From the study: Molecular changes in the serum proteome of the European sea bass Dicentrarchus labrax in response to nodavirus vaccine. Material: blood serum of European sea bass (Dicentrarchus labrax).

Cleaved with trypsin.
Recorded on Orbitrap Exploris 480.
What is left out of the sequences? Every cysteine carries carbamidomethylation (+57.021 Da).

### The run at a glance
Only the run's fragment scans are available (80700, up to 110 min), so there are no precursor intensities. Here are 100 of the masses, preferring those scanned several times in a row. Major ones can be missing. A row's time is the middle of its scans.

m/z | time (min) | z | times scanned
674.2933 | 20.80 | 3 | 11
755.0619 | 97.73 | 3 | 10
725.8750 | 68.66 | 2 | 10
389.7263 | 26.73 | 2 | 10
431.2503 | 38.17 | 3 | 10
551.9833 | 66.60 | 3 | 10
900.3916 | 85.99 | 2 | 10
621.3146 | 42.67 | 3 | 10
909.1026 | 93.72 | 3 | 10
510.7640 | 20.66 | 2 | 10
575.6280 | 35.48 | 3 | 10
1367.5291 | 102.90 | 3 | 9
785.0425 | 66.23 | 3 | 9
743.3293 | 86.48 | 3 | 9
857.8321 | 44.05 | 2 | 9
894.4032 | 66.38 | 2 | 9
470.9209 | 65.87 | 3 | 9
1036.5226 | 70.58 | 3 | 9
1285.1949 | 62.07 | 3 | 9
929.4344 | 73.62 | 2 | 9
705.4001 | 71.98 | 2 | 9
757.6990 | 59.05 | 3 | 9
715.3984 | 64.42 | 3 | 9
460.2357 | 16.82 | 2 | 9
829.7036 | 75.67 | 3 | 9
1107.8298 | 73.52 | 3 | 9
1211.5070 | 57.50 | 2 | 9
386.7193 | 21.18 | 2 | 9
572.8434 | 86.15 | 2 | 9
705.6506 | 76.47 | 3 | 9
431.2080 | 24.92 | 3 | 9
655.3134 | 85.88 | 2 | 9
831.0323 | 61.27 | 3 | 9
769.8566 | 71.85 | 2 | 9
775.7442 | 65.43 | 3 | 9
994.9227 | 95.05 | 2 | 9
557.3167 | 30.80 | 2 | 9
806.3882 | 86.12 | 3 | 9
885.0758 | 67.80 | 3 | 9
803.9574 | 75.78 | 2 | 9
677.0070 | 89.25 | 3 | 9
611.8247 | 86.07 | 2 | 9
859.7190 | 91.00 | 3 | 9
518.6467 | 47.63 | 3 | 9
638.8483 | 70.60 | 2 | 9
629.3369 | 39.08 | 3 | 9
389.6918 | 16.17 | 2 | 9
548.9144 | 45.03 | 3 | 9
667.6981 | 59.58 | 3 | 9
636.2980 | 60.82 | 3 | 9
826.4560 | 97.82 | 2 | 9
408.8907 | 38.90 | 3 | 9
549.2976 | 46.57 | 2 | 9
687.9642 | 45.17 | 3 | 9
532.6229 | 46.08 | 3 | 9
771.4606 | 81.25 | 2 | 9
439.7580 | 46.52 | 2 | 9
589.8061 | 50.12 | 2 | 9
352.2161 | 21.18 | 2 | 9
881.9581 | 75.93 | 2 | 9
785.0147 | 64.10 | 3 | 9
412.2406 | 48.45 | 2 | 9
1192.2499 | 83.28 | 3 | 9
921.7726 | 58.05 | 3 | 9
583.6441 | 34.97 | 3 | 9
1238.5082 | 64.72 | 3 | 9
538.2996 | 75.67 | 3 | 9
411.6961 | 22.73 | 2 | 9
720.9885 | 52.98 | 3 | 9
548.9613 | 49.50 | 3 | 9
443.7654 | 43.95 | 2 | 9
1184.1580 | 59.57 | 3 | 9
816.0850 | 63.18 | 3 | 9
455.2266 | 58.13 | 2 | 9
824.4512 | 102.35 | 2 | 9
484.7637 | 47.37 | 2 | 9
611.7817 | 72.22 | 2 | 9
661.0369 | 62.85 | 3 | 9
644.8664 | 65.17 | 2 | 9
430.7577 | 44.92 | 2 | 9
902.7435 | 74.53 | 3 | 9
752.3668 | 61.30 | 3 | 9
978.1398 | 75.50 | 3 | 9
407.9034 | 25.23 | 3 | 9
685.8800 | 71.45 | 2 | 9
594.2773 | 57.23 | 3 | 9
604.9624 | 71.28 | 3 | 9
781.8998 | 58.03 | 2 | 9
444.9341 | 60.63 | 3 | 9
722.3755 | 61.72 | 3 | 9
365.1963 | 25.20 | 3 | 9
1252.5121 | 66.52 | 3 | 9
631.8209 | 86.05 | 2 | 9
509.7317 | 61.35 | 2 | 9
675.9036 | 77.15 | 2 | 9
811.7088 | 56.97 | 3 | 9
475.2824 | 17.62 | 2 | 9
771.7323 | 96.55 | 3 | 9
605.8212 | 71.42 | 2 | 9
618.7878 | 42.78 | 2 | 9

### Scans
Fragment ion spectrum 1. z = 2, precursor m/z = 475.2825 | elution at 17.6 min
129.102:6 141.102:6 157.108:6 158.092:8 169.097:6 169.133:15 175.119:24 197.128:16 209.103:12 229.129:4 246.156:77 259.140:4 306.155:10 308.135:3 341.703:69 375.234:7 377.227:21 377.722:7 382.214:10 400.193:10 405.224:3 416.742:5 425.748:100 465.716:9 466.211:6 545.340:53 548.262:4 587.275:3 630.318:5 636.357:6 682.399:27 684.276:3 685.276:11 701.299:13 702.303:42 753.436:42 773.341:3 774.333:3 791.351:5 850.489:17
Peak annotations: 141.102 int(PA-CO); 157.108 y1-H2O; 158.092 y1-NH3; 169.097 int(PA); 169.133 a2; 175.119 y1; 197.128 b2; 209.103 int(AH); 259.140 y2-NH3; 306.155 int(PAH); 341.703 y6++; 375.234 y3; 377.227 a4; 405.224 b4; 416.742 y8-H2O++; 425.748 y8++; 545.340 y5; 682.399 y6; 753.436 y7; 850.489 y8
Sequence: VPAHAVVTR, confident

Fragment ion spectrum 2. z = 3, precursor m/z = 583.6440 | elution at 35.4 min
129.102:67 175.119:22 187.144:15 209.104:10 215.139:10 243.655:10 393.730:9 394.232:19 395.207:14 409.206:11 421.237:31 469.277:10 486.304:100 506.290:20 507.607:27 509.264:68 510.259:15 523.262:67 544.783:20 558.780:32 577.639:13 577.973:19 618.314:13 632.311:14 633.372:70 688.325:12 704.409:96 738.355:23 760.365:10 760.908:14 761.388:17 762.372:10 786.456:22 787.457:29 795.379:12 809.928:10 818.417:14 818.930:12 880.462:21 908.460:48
Peak annotations: 175.119 y1; 187.144 int(IT-CO); 209.104 int(HA); 215.139 int(IT); 243.655 y4++; 421.237 y7++; 469.277 y4-NH3; 486.304 y4; 506.290 y9++; 507.607 y13+++; 523.262 b9++; 558.780 b10++; 577.639 p-H2O+++; 577.973 p-NH3+++; 632.311 b11++; 633.372 y5; 704.409 y6; 738.355 b6; 760.908 y13++; 795.379 b7; 818.417 y14++; 880.462 a8; 908.460 b8
Sequence: LDTHRDGLHAFPITR, confident

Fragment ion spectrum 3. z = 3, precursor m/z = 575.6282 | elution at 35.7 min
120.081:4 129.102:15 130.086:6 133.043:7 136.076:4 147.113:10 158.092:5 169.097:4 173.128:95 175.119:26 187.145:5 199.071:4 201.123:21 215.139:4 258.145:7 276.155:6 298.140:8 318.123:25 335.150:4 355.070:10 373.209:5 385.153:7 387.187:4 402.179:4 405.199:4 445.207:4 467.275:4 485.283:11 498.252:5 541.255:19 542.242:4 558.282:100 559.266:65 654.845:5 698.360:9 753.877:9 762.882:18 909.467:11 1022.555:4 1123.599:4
Peak annotations: 129.102 y1-H2O; 130.086 y1-NH3; 136.076 imm. Y; 147.113 y1; 173.128 a2; 201.123 b2; 258.145 y2-H2O; 276.155 y2; 387.187 y3-H2O; 405.199 y3; 654.845 y11++; 698.360 y12++; 753.877 y13-H2O++; 762.882 y13++; 909.467 y7; 1022.555 y8; 1123.599 y9
Sequence: TVESANTINKYVEEK, confident

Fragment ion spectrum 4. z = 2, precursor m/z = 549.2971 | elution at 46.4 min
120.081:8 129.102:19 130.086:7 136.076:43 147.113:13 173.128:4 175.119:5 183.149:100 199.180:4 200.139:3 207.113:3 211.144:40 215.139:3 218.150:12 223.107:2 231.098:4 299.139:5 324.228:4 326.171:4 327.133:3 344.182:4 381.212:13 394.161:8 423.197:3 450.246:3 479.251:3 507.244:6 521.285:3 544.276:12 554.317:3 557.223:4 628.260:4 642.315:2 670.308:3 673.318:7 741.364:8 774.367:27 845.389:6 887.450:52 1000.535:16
Peak annotations: 129.102 y1-H2O; 130.086 y1-NH3; 136.076 imm. Y; 147.113 y1; 183.149 a2; 200.139 y2-H2O; 211.144 b2; 215.139 int(IT); 218.150 y2; 231.098 int(TE); 299.139 int(YY-CO); 324.228 b3; 326.171 int(ITE-H2O); 327.133 int(YY); 344.182 int(ITE); 381.212 y3; 394.161 int(TEY); 507.244 int(ITEY); 544.276 y4; 554.317 b5; 557.223 int(TEYY); 673.318 y5; 774.367 y6; 887.450 y7; 1000.535 y8
Sequence: PIITEYYAK, confident

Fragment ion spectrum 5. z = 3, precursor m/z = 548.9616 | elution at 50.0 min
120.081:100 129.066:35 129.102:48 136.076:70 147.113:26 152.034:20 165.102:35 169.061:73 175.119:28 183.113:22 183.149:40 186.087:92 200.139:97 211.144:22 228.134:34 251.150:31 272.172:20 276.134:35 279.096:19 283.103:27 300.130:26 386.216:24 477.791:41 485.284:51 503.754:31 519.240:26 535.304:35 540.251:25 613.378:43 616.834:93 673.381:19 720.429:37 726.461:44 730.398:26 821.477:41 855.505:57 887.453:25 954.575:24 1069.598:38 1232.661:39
Peak annotations: 136.076 imm. Y; 169.061 b2-NH3; 175.119 y1; 186.087 b2; 200.139 int(NI-CO); 228.134 int(NI); 272.172 y2; 279.096 int(YD); 283.103 b3-NH3; 300.130 b3; 386.216 y3; 477.791 y8++; 485.284 y4; 535.304 y9++; 613.378 y5; 616.834 y10++; 673.381 y11++; 726.461 y6; 730.398 y12++; 855.505 y7; 954.575 y8; 1069.598 y9; 1232.661 y10
Sequence: GQNIYDVELKVNPR, confident

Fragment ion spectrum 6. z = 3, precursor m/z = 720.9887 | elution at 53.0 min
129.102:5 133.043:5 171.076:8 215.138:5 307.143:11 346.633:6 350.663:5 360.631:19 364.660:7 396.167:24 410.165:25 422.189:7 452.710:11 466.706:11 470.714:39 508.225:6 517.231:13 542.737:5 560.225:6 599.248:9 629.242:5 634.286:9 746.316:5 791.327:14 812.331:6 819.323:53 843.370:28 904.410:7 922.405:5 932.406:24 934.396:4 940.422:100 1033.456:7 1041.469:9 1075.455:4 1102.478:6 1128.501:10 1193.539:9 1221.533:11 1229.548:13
Peak annotations: 129.102 y1-H2O; 133.043 a1; 215.138 int(LT); 307.143 y2; 360.631 b6++; 364.660 y5-H2O++; 410.165 b7++; 422.189 y6++; 466.706 b8++; 470.714 y7++; 508.225 b9-H2O++; 517.231 b9++; 560.225 b5; 599.248 y4; 634.286 int(PPFYE); 746.316 y5; 791.327 a7; 819.323 b7; 843.370 y6; 904.410 a8; 922.405 y7-H2O; 932.406 b8; 940.422 y7; 1033.456 b9; 1041.469 y8; 1102.478 b10-H2O; 1128.501 y9; 1193.539 a11; 1221.533 b11; 1229.548 y10
Sequence: CGRGECVLTSTPPFYECK, confident

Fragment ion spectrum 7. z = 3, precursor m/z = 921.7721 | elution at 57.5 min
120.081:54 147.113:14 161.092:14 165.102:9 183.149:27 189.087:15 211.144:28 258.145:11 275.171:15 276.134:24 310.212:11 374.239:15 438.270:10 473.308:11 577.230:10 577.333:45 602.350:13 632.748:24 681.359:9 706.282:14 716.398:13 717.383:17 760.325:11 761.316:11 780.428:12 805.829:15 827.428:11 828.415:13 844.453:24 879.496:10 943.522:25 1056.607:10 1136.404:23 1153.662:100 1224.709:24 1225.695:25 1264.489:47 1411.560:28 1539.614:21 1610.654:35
Peak annotations: 120.081 imm. F; 147.113 y1; 161.092 a2; 183.149 int(PL-CO); 189.087 b2; 211.144 int(PL); 258.145 y2-NH3; 275.171 y2; 276.134 int(QF); 310.212 int(PLV); 374.239 y3; 438.270 int(PLVQ); 473.308 y4; 577.333 y10++; 602.350 y5; 632.748 b11++; 681.359 int(PLVQNE); 706.282 b12++; 716.398 y6; 760.325 b7; 805.829 b14++; 827.428 y7-NH3; 844.453 y7; 943.522 y8; 1056.607 y9; 1153.662 y10; 1264.489 b11; 1411.560 b12; 1539.614 b13; 1610.654 b14
Sequence: TSSEAFHSCEQFQAPLVQNEVVQK, confident

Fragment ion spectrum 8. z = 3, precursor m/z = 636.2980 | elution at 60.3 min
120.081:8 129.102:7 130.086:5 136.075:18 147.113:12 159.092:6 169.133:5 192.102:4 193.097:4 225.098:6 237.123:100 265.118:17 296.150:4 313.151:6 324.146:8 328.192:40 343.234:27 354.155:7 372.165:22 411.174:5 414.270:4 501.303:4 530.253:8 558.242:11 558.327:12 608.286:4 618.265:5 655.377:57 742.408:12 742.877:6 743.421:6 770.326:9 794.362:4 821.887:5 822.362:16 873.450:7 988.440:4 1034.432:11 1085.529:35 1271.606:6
Peak annotations: 120.081 imm. F; 129.102 y1-H2O; 130.086 y1-NH3; 136.075 imm. Y; 147.113 y1; 159.092 imm. W; 225.098 int(SH); 237.123 a2; 265.118 b2; 296.150 int(HW-CO); 313.151 int(PGSA); 324.146 int(HW); 328.192 y7++; 343.234 y3; 354.155 int(FSH-H2O); 372.165 int(FSH); 411.174 int(SHW); 414.270 y4; 501.303 y5; 558.242 int(FSHW); 558.327 y6; 618.265 b5-H2O; 655.377 y7; 742.408 y8; 794.362 a6; 821.887 y15++; 822.362 b6; 873.450 y9; 1034.432 b8; 1085.529 y11; 1271.606 y12
Sequence: TYFSHWPDMSPGSAPVK, confident

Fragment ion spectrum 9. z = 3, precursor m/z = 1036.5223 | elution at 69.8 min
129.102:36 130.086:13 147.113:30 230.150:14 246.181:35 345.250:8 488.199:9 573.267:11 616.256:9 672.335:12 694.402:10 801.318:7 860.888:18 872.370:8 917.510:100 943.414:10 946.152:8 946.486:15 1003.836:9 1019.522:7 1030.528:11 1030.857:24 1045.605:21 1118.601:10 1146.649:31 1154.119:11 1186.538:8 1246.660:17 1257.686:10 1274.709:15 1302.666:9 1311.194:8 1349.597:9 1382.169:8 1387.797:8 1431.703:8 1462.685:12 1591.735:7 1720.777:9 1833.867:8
Peak annotations: 129.102 a2; 130.086 y1-NH3; 147.113 y1; 230.150 int(TK); 246.181 y2; 345.250 y3; 488.199 b5; 573.267 int(PEFQA); 616.256 b6; 672.335 int(PEFQAV); 694.402 y12++; 860.888 b16++; 872.370 b9; 917.510 y8; 943.414 b10; 946.152 y25+++; 946.486 y25+++ isotope; 1030.528 p-H2O+++; 1030.857 p-NH3+++; 1045.605 y9; 1118.601 y19++; 1146.649 y10; 1154.119 y20++; 1186.538 b12; 1246.660 y22++; 1257.686 y11-NH3; 1274.709 y11; 1349.597 b13; 1382.169 b25++; 1387.797 y12; 1431.703 b26++; 1462.685 b14; 1591.735 b15; 1720.777 b16; 1833.867 b17
Sequence: VGDSEQGQAAKDYIEELQTKPEFQAVVK, confident

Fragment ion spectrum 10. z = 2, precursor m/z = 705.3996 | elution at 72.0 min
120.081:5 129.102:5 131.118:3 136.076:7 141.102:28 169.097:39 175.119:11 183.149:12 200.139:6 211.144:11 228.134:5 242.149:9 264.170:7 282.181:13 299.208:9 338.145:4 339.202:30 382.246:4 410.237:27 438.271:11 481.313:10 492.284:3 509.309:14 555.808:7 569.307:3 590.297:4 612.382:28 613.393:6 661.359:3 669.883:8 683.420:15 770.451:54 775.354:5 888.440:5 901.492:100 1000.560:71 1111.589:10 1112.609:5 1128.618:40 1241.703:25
Peak annotations: 141.102 a2; 169.097 b2; 175.119 y1; 183.149 int(PL-CO); 200.139 int(QV-CO); 211.144 int(PL); 228.134 int(QV); 242.149 int(LQ); 264.170 b3-H2O; 282.181 b3; 339.202 int(PLQ); 382.246 a4; 410.237 b4; 438.271 int(PLQV); 481.313 a5; 492.284 b5-NH3; 509.309 b5; 555.808 y10-H2O++; 569.307 int(PLQVM); 612.382 y5; 669.883 y12++; 683.420 y6; 770.451 y7; 901.492 y8; 1000.560 y9; 1111.589 y10-NH3; 1128.618 y10; 1241.703 y11
Sequence: APLQVMSAPNLLR, confident

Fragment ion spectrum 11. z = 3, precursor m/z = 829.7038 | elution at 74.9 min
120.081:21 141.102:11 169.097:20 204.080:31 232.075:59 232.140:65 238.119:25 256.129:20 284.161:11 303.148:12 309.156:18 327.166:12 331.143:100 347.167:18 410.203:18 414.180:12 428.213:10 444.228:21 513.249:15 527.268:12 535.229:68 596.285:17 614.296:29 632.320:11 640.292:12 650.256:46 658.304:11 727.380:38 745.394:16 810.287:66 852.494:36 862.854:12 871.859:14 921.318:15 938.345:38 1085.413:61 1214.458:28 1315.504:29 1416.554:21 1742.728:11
Peak annotations: 120.081 imm. F; 141.102 int(PA-CO); 169.097 int(PA); 204.080 a2; 232.075 b2; 232.140 y2; 238.119 int(PAS-H2O); 256.129 int(PAS); 303.148 a3; 327.166 int(PASA); 331.143 b3; 347.167 y3; 428.213 int(PASAT); 444.228 b4; 527.268 b5-H2O; 535.229 y5; 614.296 b6-H2O; 650.256 y6; 727.380 b7-H2O; 745.394 b7; 810.287 y7; 862.854 y16-H2O++; 871.859 y16++; 921.318 y8-NH3; 938.345 y8; 1085.413 y9; 1214.458 y10; 1315.504 y11; 1416.554 y12
Sequence: CAVITSIPASATTEFQCN(+0.98)GMDGR, confident

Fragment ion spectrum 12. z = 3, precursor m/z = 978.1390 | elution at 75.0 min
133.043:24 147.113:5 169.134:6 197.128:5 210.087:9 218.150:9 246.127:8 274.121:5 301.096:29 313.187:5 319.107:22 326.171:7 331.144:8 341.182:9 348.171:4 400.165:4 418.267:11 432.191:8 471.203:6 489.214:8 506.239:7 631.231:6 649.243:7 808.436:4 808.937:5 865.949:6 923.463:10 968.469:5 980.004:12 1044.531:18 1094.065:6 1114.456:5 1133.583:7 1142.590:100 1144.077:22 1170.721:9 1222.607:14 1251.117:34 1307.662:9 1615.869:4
Peak annotations: 133.043 imm. C(cam); 147.113 y1; 169.134 int(PV-CO); 197.128 int(PV); 218.150 y2; 246.127 int(CL-CO); 274.121 int(CL); 301.096 b3-H2O; 319.107 b3; 326.171 int(PVE); 331.144 int(CLG); 418.267 y4; 432.191 b4; 471.203 b5-H2O; 489.214 b5; 631.231 b6-H2O; 649.243 b6; 808.436 y15++; 808.937 y15++ isotope; 865.949 y16++; 923.463 y17++; 980.004 y18++; 1044.531 y19++; 1094.065 y20++; 1133.583 y21-H2O++; 1142.590 y21++; 1170.721 y11; 1222.607 y22++; 1251.117 y23++; 1307.662 y24++; 1615.869 y15
Sequence: ASCLGCPVEIDDNSEDLRSPLSVSIAK, confident

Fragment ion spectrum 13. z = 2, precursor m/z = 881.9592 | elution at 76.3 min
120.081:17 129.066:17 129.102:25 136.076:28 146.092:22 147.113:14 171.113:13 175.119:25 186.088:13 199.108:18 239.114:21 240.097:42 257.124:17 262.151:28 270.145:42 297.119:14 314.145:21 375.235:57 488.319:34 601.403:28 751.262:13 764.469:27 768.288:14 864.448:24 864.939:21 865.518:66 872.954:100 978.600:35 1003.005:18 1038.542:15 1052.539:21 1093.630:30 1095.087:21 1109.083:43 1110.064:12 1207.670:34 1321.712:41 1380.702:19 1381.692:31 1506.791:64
Peak annotations: 129.102 y1-H2O; 136.076 imm. Y; 147.113 y1; 171.113 a2; 199.108 b2; 270.145 b3; 872.954 p-H2O++; 1380.702 y12
Sequence: TPAISDLNLYEQTGLK, fairly confident

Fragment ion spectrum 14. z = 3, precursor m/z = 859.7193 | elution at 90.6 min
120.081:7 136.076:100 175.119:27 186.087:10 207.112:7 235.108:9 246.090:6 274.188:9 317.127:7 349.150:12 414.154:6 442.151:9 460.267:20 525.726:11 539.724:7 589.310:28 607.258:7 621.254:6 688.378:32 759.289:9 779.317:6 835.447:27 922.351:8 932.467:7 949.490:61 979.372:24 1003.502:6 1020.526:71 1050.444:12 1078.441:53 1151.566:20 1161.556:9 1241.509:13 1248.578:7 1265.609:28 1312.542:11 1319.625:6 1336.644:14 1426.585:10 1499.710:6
Peak annotations: 120.081 imm. F; 136.076 imm. Y; 175.119 y1; 186.087 int(AN); 207.112 int(YA-CO); 235.108 int(YA); 246.090 int(NM); 274.188 y2; 317.127 int(ANM); 349.150 int(YAN); 414.154 a4; 442.151 b4; 460.267 y3; 539.724 b10++; 589.310 y4; 621.254 b11++; 688.378 y5; 759.289 b7; 779.317 b14++; 835.447 y6; 922.351 b8; 932.467 y7-NH3; 949.490 y7; 979.372 b9; 1003.502 y8-NH3; 1020.526 y8; 1050.444 b19-H2O++; 1078.441 b10; 1151.566 y9; 1241.509 b11; 1248.578 y10-NH3; 1265.609 y10; 1312.542 b12; 1319.625 y11-NH3; 1336.644 y11; 1426.585 b13; 1499.710 y12
Sequence: GCSHPGYYGVYANMANFVEWVR, confident

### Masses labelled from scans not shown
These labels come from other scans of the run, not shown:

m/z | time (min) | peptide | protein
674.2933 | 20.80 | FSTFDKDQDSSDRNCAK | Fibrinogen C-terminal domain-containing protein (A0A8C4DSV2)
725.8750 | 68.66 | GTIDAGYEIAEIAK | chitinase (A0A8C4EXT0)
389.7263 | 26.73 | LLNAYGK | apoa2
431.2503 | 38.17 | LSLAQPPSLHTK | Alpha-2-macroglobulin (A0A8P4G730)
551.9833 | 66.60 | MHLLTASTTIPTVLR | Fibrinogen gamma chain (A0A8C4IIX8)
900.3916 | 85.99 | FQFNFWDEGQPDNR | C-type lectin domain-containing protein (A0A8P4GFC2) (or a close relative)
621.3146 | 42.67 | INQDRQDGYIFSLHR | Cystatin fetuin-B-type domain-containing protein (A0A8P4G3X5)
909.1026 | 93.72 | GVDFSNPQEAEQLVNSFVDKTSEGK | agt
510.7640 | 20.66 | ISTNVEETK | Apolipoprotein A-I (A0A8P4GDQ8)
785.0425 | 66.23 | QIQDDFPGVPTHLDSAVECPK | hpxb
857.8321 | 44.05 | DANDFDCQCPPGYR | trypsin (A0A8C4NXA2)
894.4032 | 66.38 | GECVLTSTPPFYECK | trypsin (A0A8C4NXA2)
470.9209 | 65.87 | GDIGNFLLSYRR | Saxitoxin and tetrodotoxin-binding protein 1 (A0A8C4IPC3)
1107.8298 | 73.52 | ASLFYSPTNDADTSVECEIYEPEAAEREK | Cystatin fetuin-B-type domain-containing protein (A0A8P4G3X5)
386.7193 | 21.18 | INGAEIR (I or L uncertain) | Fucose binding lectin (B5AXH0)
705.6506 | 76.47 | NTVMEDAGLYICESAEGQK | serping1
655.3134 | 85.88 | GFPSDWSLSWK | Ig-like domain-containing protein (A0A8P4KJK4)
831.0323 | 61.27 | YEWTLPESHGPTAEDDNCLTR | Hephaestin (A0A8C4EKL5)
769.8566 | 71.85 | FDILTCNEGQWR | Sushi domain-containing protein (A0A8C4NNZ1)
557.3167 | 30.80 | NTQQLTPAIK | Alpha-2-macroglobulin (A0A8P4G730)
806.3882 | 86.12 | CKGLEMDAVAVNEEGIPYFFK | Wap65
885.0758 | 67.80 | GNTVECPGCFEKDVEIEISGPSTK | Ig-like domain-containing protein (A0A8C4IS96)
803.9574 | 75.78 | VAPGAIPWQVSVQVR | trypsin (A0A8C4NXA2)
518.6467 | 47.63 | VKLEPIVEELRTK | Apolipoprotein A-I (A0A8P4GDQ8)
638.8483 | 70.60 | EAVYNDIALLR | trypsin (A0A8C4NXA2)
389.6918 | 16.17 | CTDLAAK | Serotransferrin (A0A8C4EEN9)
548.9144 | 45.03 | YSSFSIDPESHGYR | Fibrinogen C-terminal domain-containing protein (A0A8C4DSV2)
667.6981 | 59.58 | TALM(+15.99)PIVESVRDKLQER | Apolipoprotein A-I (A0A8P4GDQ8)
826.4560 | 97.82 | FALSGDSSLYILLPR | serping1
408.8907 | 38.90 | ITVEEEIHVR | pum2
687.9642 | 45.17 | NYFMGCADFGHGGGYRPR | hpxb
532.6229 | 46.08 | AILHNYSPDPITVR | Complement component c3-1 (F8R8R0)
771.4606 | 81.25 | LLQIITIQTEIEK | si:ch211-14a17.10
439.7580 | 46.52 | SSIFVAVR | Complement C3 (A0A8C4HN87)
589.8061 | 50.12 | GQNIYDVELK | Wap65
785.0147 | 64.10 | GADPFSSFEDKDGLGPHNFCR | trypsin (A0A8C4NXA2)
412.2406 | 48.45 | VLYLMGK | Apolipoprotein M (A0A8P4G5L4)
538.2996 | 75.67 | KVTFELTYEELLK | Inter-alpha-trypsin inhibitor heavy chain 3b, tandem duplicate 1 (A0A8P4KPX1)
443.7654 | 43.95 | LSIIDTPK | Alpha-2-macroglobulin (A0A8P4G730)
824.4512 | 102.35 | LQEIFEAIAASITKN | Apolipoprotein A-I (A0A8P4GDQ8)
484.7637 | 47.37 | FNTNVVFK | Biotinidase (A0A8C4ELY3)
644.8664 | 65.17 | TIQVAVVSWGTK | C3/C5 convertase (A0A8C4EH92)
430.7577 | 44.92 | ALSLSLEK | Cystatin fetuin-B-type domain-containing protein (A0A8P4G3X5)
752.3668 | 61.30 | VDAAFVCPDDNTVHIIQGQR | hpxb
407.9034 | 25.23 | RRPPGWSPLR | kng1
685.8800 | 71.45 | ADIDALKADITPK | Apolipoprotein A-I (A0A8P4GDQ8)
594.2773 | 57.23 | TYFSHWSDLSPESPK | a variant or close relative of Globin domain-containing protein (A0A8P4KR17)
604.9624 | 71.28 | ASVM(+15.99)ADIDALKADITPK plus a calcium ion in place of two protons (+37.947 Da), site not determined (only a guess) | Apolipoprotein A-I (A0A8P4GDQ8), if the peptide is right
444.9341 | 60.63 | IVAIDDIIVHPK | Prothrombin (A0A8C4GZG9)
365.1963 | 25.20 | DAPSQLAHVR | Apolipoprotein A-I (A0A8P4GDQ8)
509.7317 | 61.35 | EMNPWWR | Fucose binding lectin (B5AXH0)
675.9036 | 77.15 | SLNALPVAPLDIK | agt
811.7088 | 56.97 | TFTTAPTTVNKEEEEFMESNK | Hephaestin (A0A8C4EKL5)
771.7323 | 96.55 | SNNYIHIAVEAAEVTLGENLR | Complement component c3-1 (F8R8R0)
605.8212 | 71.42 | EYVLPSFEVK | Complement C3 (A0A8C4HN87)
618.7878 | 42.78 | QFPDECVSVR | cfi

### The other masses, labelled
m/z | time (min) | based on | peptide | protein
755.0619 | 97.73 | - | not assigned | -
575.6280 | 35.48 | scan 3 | TVESANTINKYVEEK | Thyroxine-binding globulin (A0A8P4KNY5)
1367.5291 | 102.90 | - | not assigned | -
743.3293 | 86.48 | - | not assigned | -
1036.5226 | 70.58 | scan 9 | VGDSEQGQAAKDYIEELQTKPEFQAVVK | apoa2
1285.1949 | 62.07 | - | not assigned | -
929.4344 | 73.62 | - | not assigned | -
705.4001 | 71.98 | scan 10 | APLQVMSAPNLLR | Complement C3 (A0A8C4HN87)
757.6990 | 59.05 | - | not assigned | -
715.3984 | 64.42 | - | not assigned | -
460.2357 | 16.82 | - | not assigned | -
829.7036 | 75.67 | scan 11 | CAVITSIPASATTEFQCN(+0.98)GMDGR | Fucose binding lectin (B5AXH0)
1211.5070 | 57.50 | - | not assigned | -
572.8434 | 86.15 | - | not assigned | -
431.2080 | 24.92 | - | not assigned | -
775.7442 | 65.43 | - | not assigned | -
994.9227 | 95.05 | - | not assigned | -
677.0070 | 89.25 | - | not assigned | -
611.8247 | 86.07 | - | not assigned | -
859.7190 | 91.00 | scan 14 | GCSHPGYYGVYANMANFVEWVR | Coagulation factor VIIi (A0A8P4KKF0)
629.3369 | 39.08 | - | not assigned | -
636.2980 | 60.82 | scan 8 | TYFSHWPDMSPGSAPVK | LA-Hbalpha1 (A0A1L6UZZ9)
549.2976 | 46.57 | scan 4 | PIITEYYAK | Apolipoprotein A-I (A0A8P4GDQ8)
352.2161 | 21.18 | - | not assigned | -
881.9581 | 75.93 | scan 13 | TPAISDLNLYEQTGLK | apobb.1
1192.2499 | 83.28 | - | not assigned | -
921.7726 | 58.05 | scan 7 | TSSEAFHSCEQFQAPLVQNEVVQK | Alpha-2-macroglobulin (A0A8P4G730)
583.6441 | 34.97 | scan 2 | LDTHRDGLHAFPITR | hpxb
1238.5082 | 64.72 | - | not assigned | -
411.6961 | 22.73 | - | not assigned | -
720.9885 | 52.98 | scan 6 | CGRGECVLTSTPPFYECK | trypsin (A0A8C4NXA2)
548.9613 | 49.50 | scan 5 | GQNIYDVELKVNPR | Wap65
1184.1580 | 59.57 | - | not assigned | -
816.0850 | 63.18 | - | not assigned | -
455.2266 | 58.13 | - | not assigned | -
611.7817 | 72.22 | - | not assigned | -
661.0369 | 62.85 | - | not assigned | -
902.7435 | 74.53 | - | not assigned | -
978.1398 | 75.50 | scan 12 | ASCLGCPVEIDDNSEDLRSPLSVSIAK | kng1
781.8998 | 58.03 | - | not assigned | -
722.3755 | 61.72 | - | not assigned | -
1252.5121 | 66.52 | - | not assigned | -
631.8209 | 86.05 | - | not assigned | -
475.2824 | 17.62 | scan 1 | VPAHAVVTR | Serotransferrin (A0A8C4EEN9)

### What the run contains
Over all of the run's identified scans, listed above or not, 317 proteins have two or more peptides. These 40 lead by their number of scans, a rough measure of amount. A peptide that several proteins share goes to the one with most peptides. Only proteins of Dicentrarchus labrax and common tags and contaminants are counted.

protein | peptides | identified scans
Serotransferrin (A0A8C4EEN9) | 278 | 3023
Alpha-2-macroglobulin (LOC127362165, A0A8P4G730) | 401 | 2968
Apolipoprotein A-I (LOC127362115, A0A8P4GDQ8) | 147 | 2303
Vitellogenin domain-containing protein (apobb.1, A0A8C4GX89) | 332 | 1419
Complement C3 (LOC127354389, A0A8C4HN87) | 245 | 1372
Hemopexin (hpxb, A0A8C4HWD1) | 114 | 1070
Ba1 globin, like (hbba1, A0A8C4DPK7) | 62 | 787
Globin domain-containing protein (LOC127357144, A0A8P4KR17) | 50 | 673
B30.2/SPRY domain-containing protein (si:ch211-14a17.10, A0A8P4GA14) | 205 | 644
Apolipoprotein A-II (apoa2, A0A8C4DAE6) | 72 | 629
Complement component c3-1 (C3, F8R8R0) | 149 | 625
C1q domain-containing protein (LOC127368403, A0A8C4E9R9) | 46 | 613
Cystatin fetuin-B-type domain-containing protein (A0A8P4G3X5) | 76 | 520
Vitellogenin domain-containing protein (pum2, A0A8C4GTF6) | 187 | 501
Complement component C9 (A0A8C4F532) | 69 | 481
Complement component 5 (A0A8P4K0Z8) | 135 | 471
Cystatin fetuin-A-type domain-containing protein (A0A8C4HHJ3) | 23 | 469
Biotinidase (A0A8C4ELY3) | 45 | 464
Inter-alpha-trypsin inhibitor heavy chain 3b, tandem duplicate 1 (LOC127372346, A0A8P4KPX1) | 86 | 414
Sushi domain-containing protein (A0A8C4NNZ1) | 95 | 410
Fucose binding lectin (B5AXH0) | 63 | 401
Hephaestin (cp, A0A8C4EKL5) | 89 | 380
Hemopexin (Wap65, A1YTM9) | 73 | 377
Serpin domain-containing protein (LOC127368456, A0A8C4H2Q1) | 34 | 364
NTR domain-containing protein (A0A8C4F0G1) | 43 | 331
Apolipoprotein Ba (apoba, A0A8C4DSJ0) | 168 | 322
Integrin beta (LOC127368572, A0A8P4G446) | 80 | 309
trypsin (A0A8C4NXA2) | 55 | 300
Complement component c3b, tandem duplicate 1 (LOC127354096, A0A8C4GSL5) | 120 | 280
Inter-alpha-trypsin inhibitor heavy chain H3 (A0A8P4KAF5) | 43 | 280
Thyroxine-binding globulin (LOC127375470, A0A8P4KNY5) | 48 | 273
Prothrombin (f2, A0A8C4GZG9) | 78 | 261
Fibrinogen beta chain (fgb, A0A8C4DSN1) | 57 | 255
Apolipoprotein A-IV (A0A8C4DD04) | 66 | 252
EGF-like domain-containing protein (LOC127374539, A0A8C4H5Z3) | 52 | 248
Cystatin kininogen-type domain-containing protein (kng1, A0A8P4KQN8) | 43 | 238
Fibrinogen C-terminal domain-containing protein (LOC127374614, A0A8C4DSV2) | 30 | 237
Fibrinogen gamma chain (A0A8C4IIX8) | 44 | 233
Serpin peptidase inhibitor, clade G (C1 inhibitor), member 1 (serping1, A0A8C4IUI1) | 42 | 224
Alpha-2-macroglobulin (LOC127362918, A0A8P4G962) | 81 | 208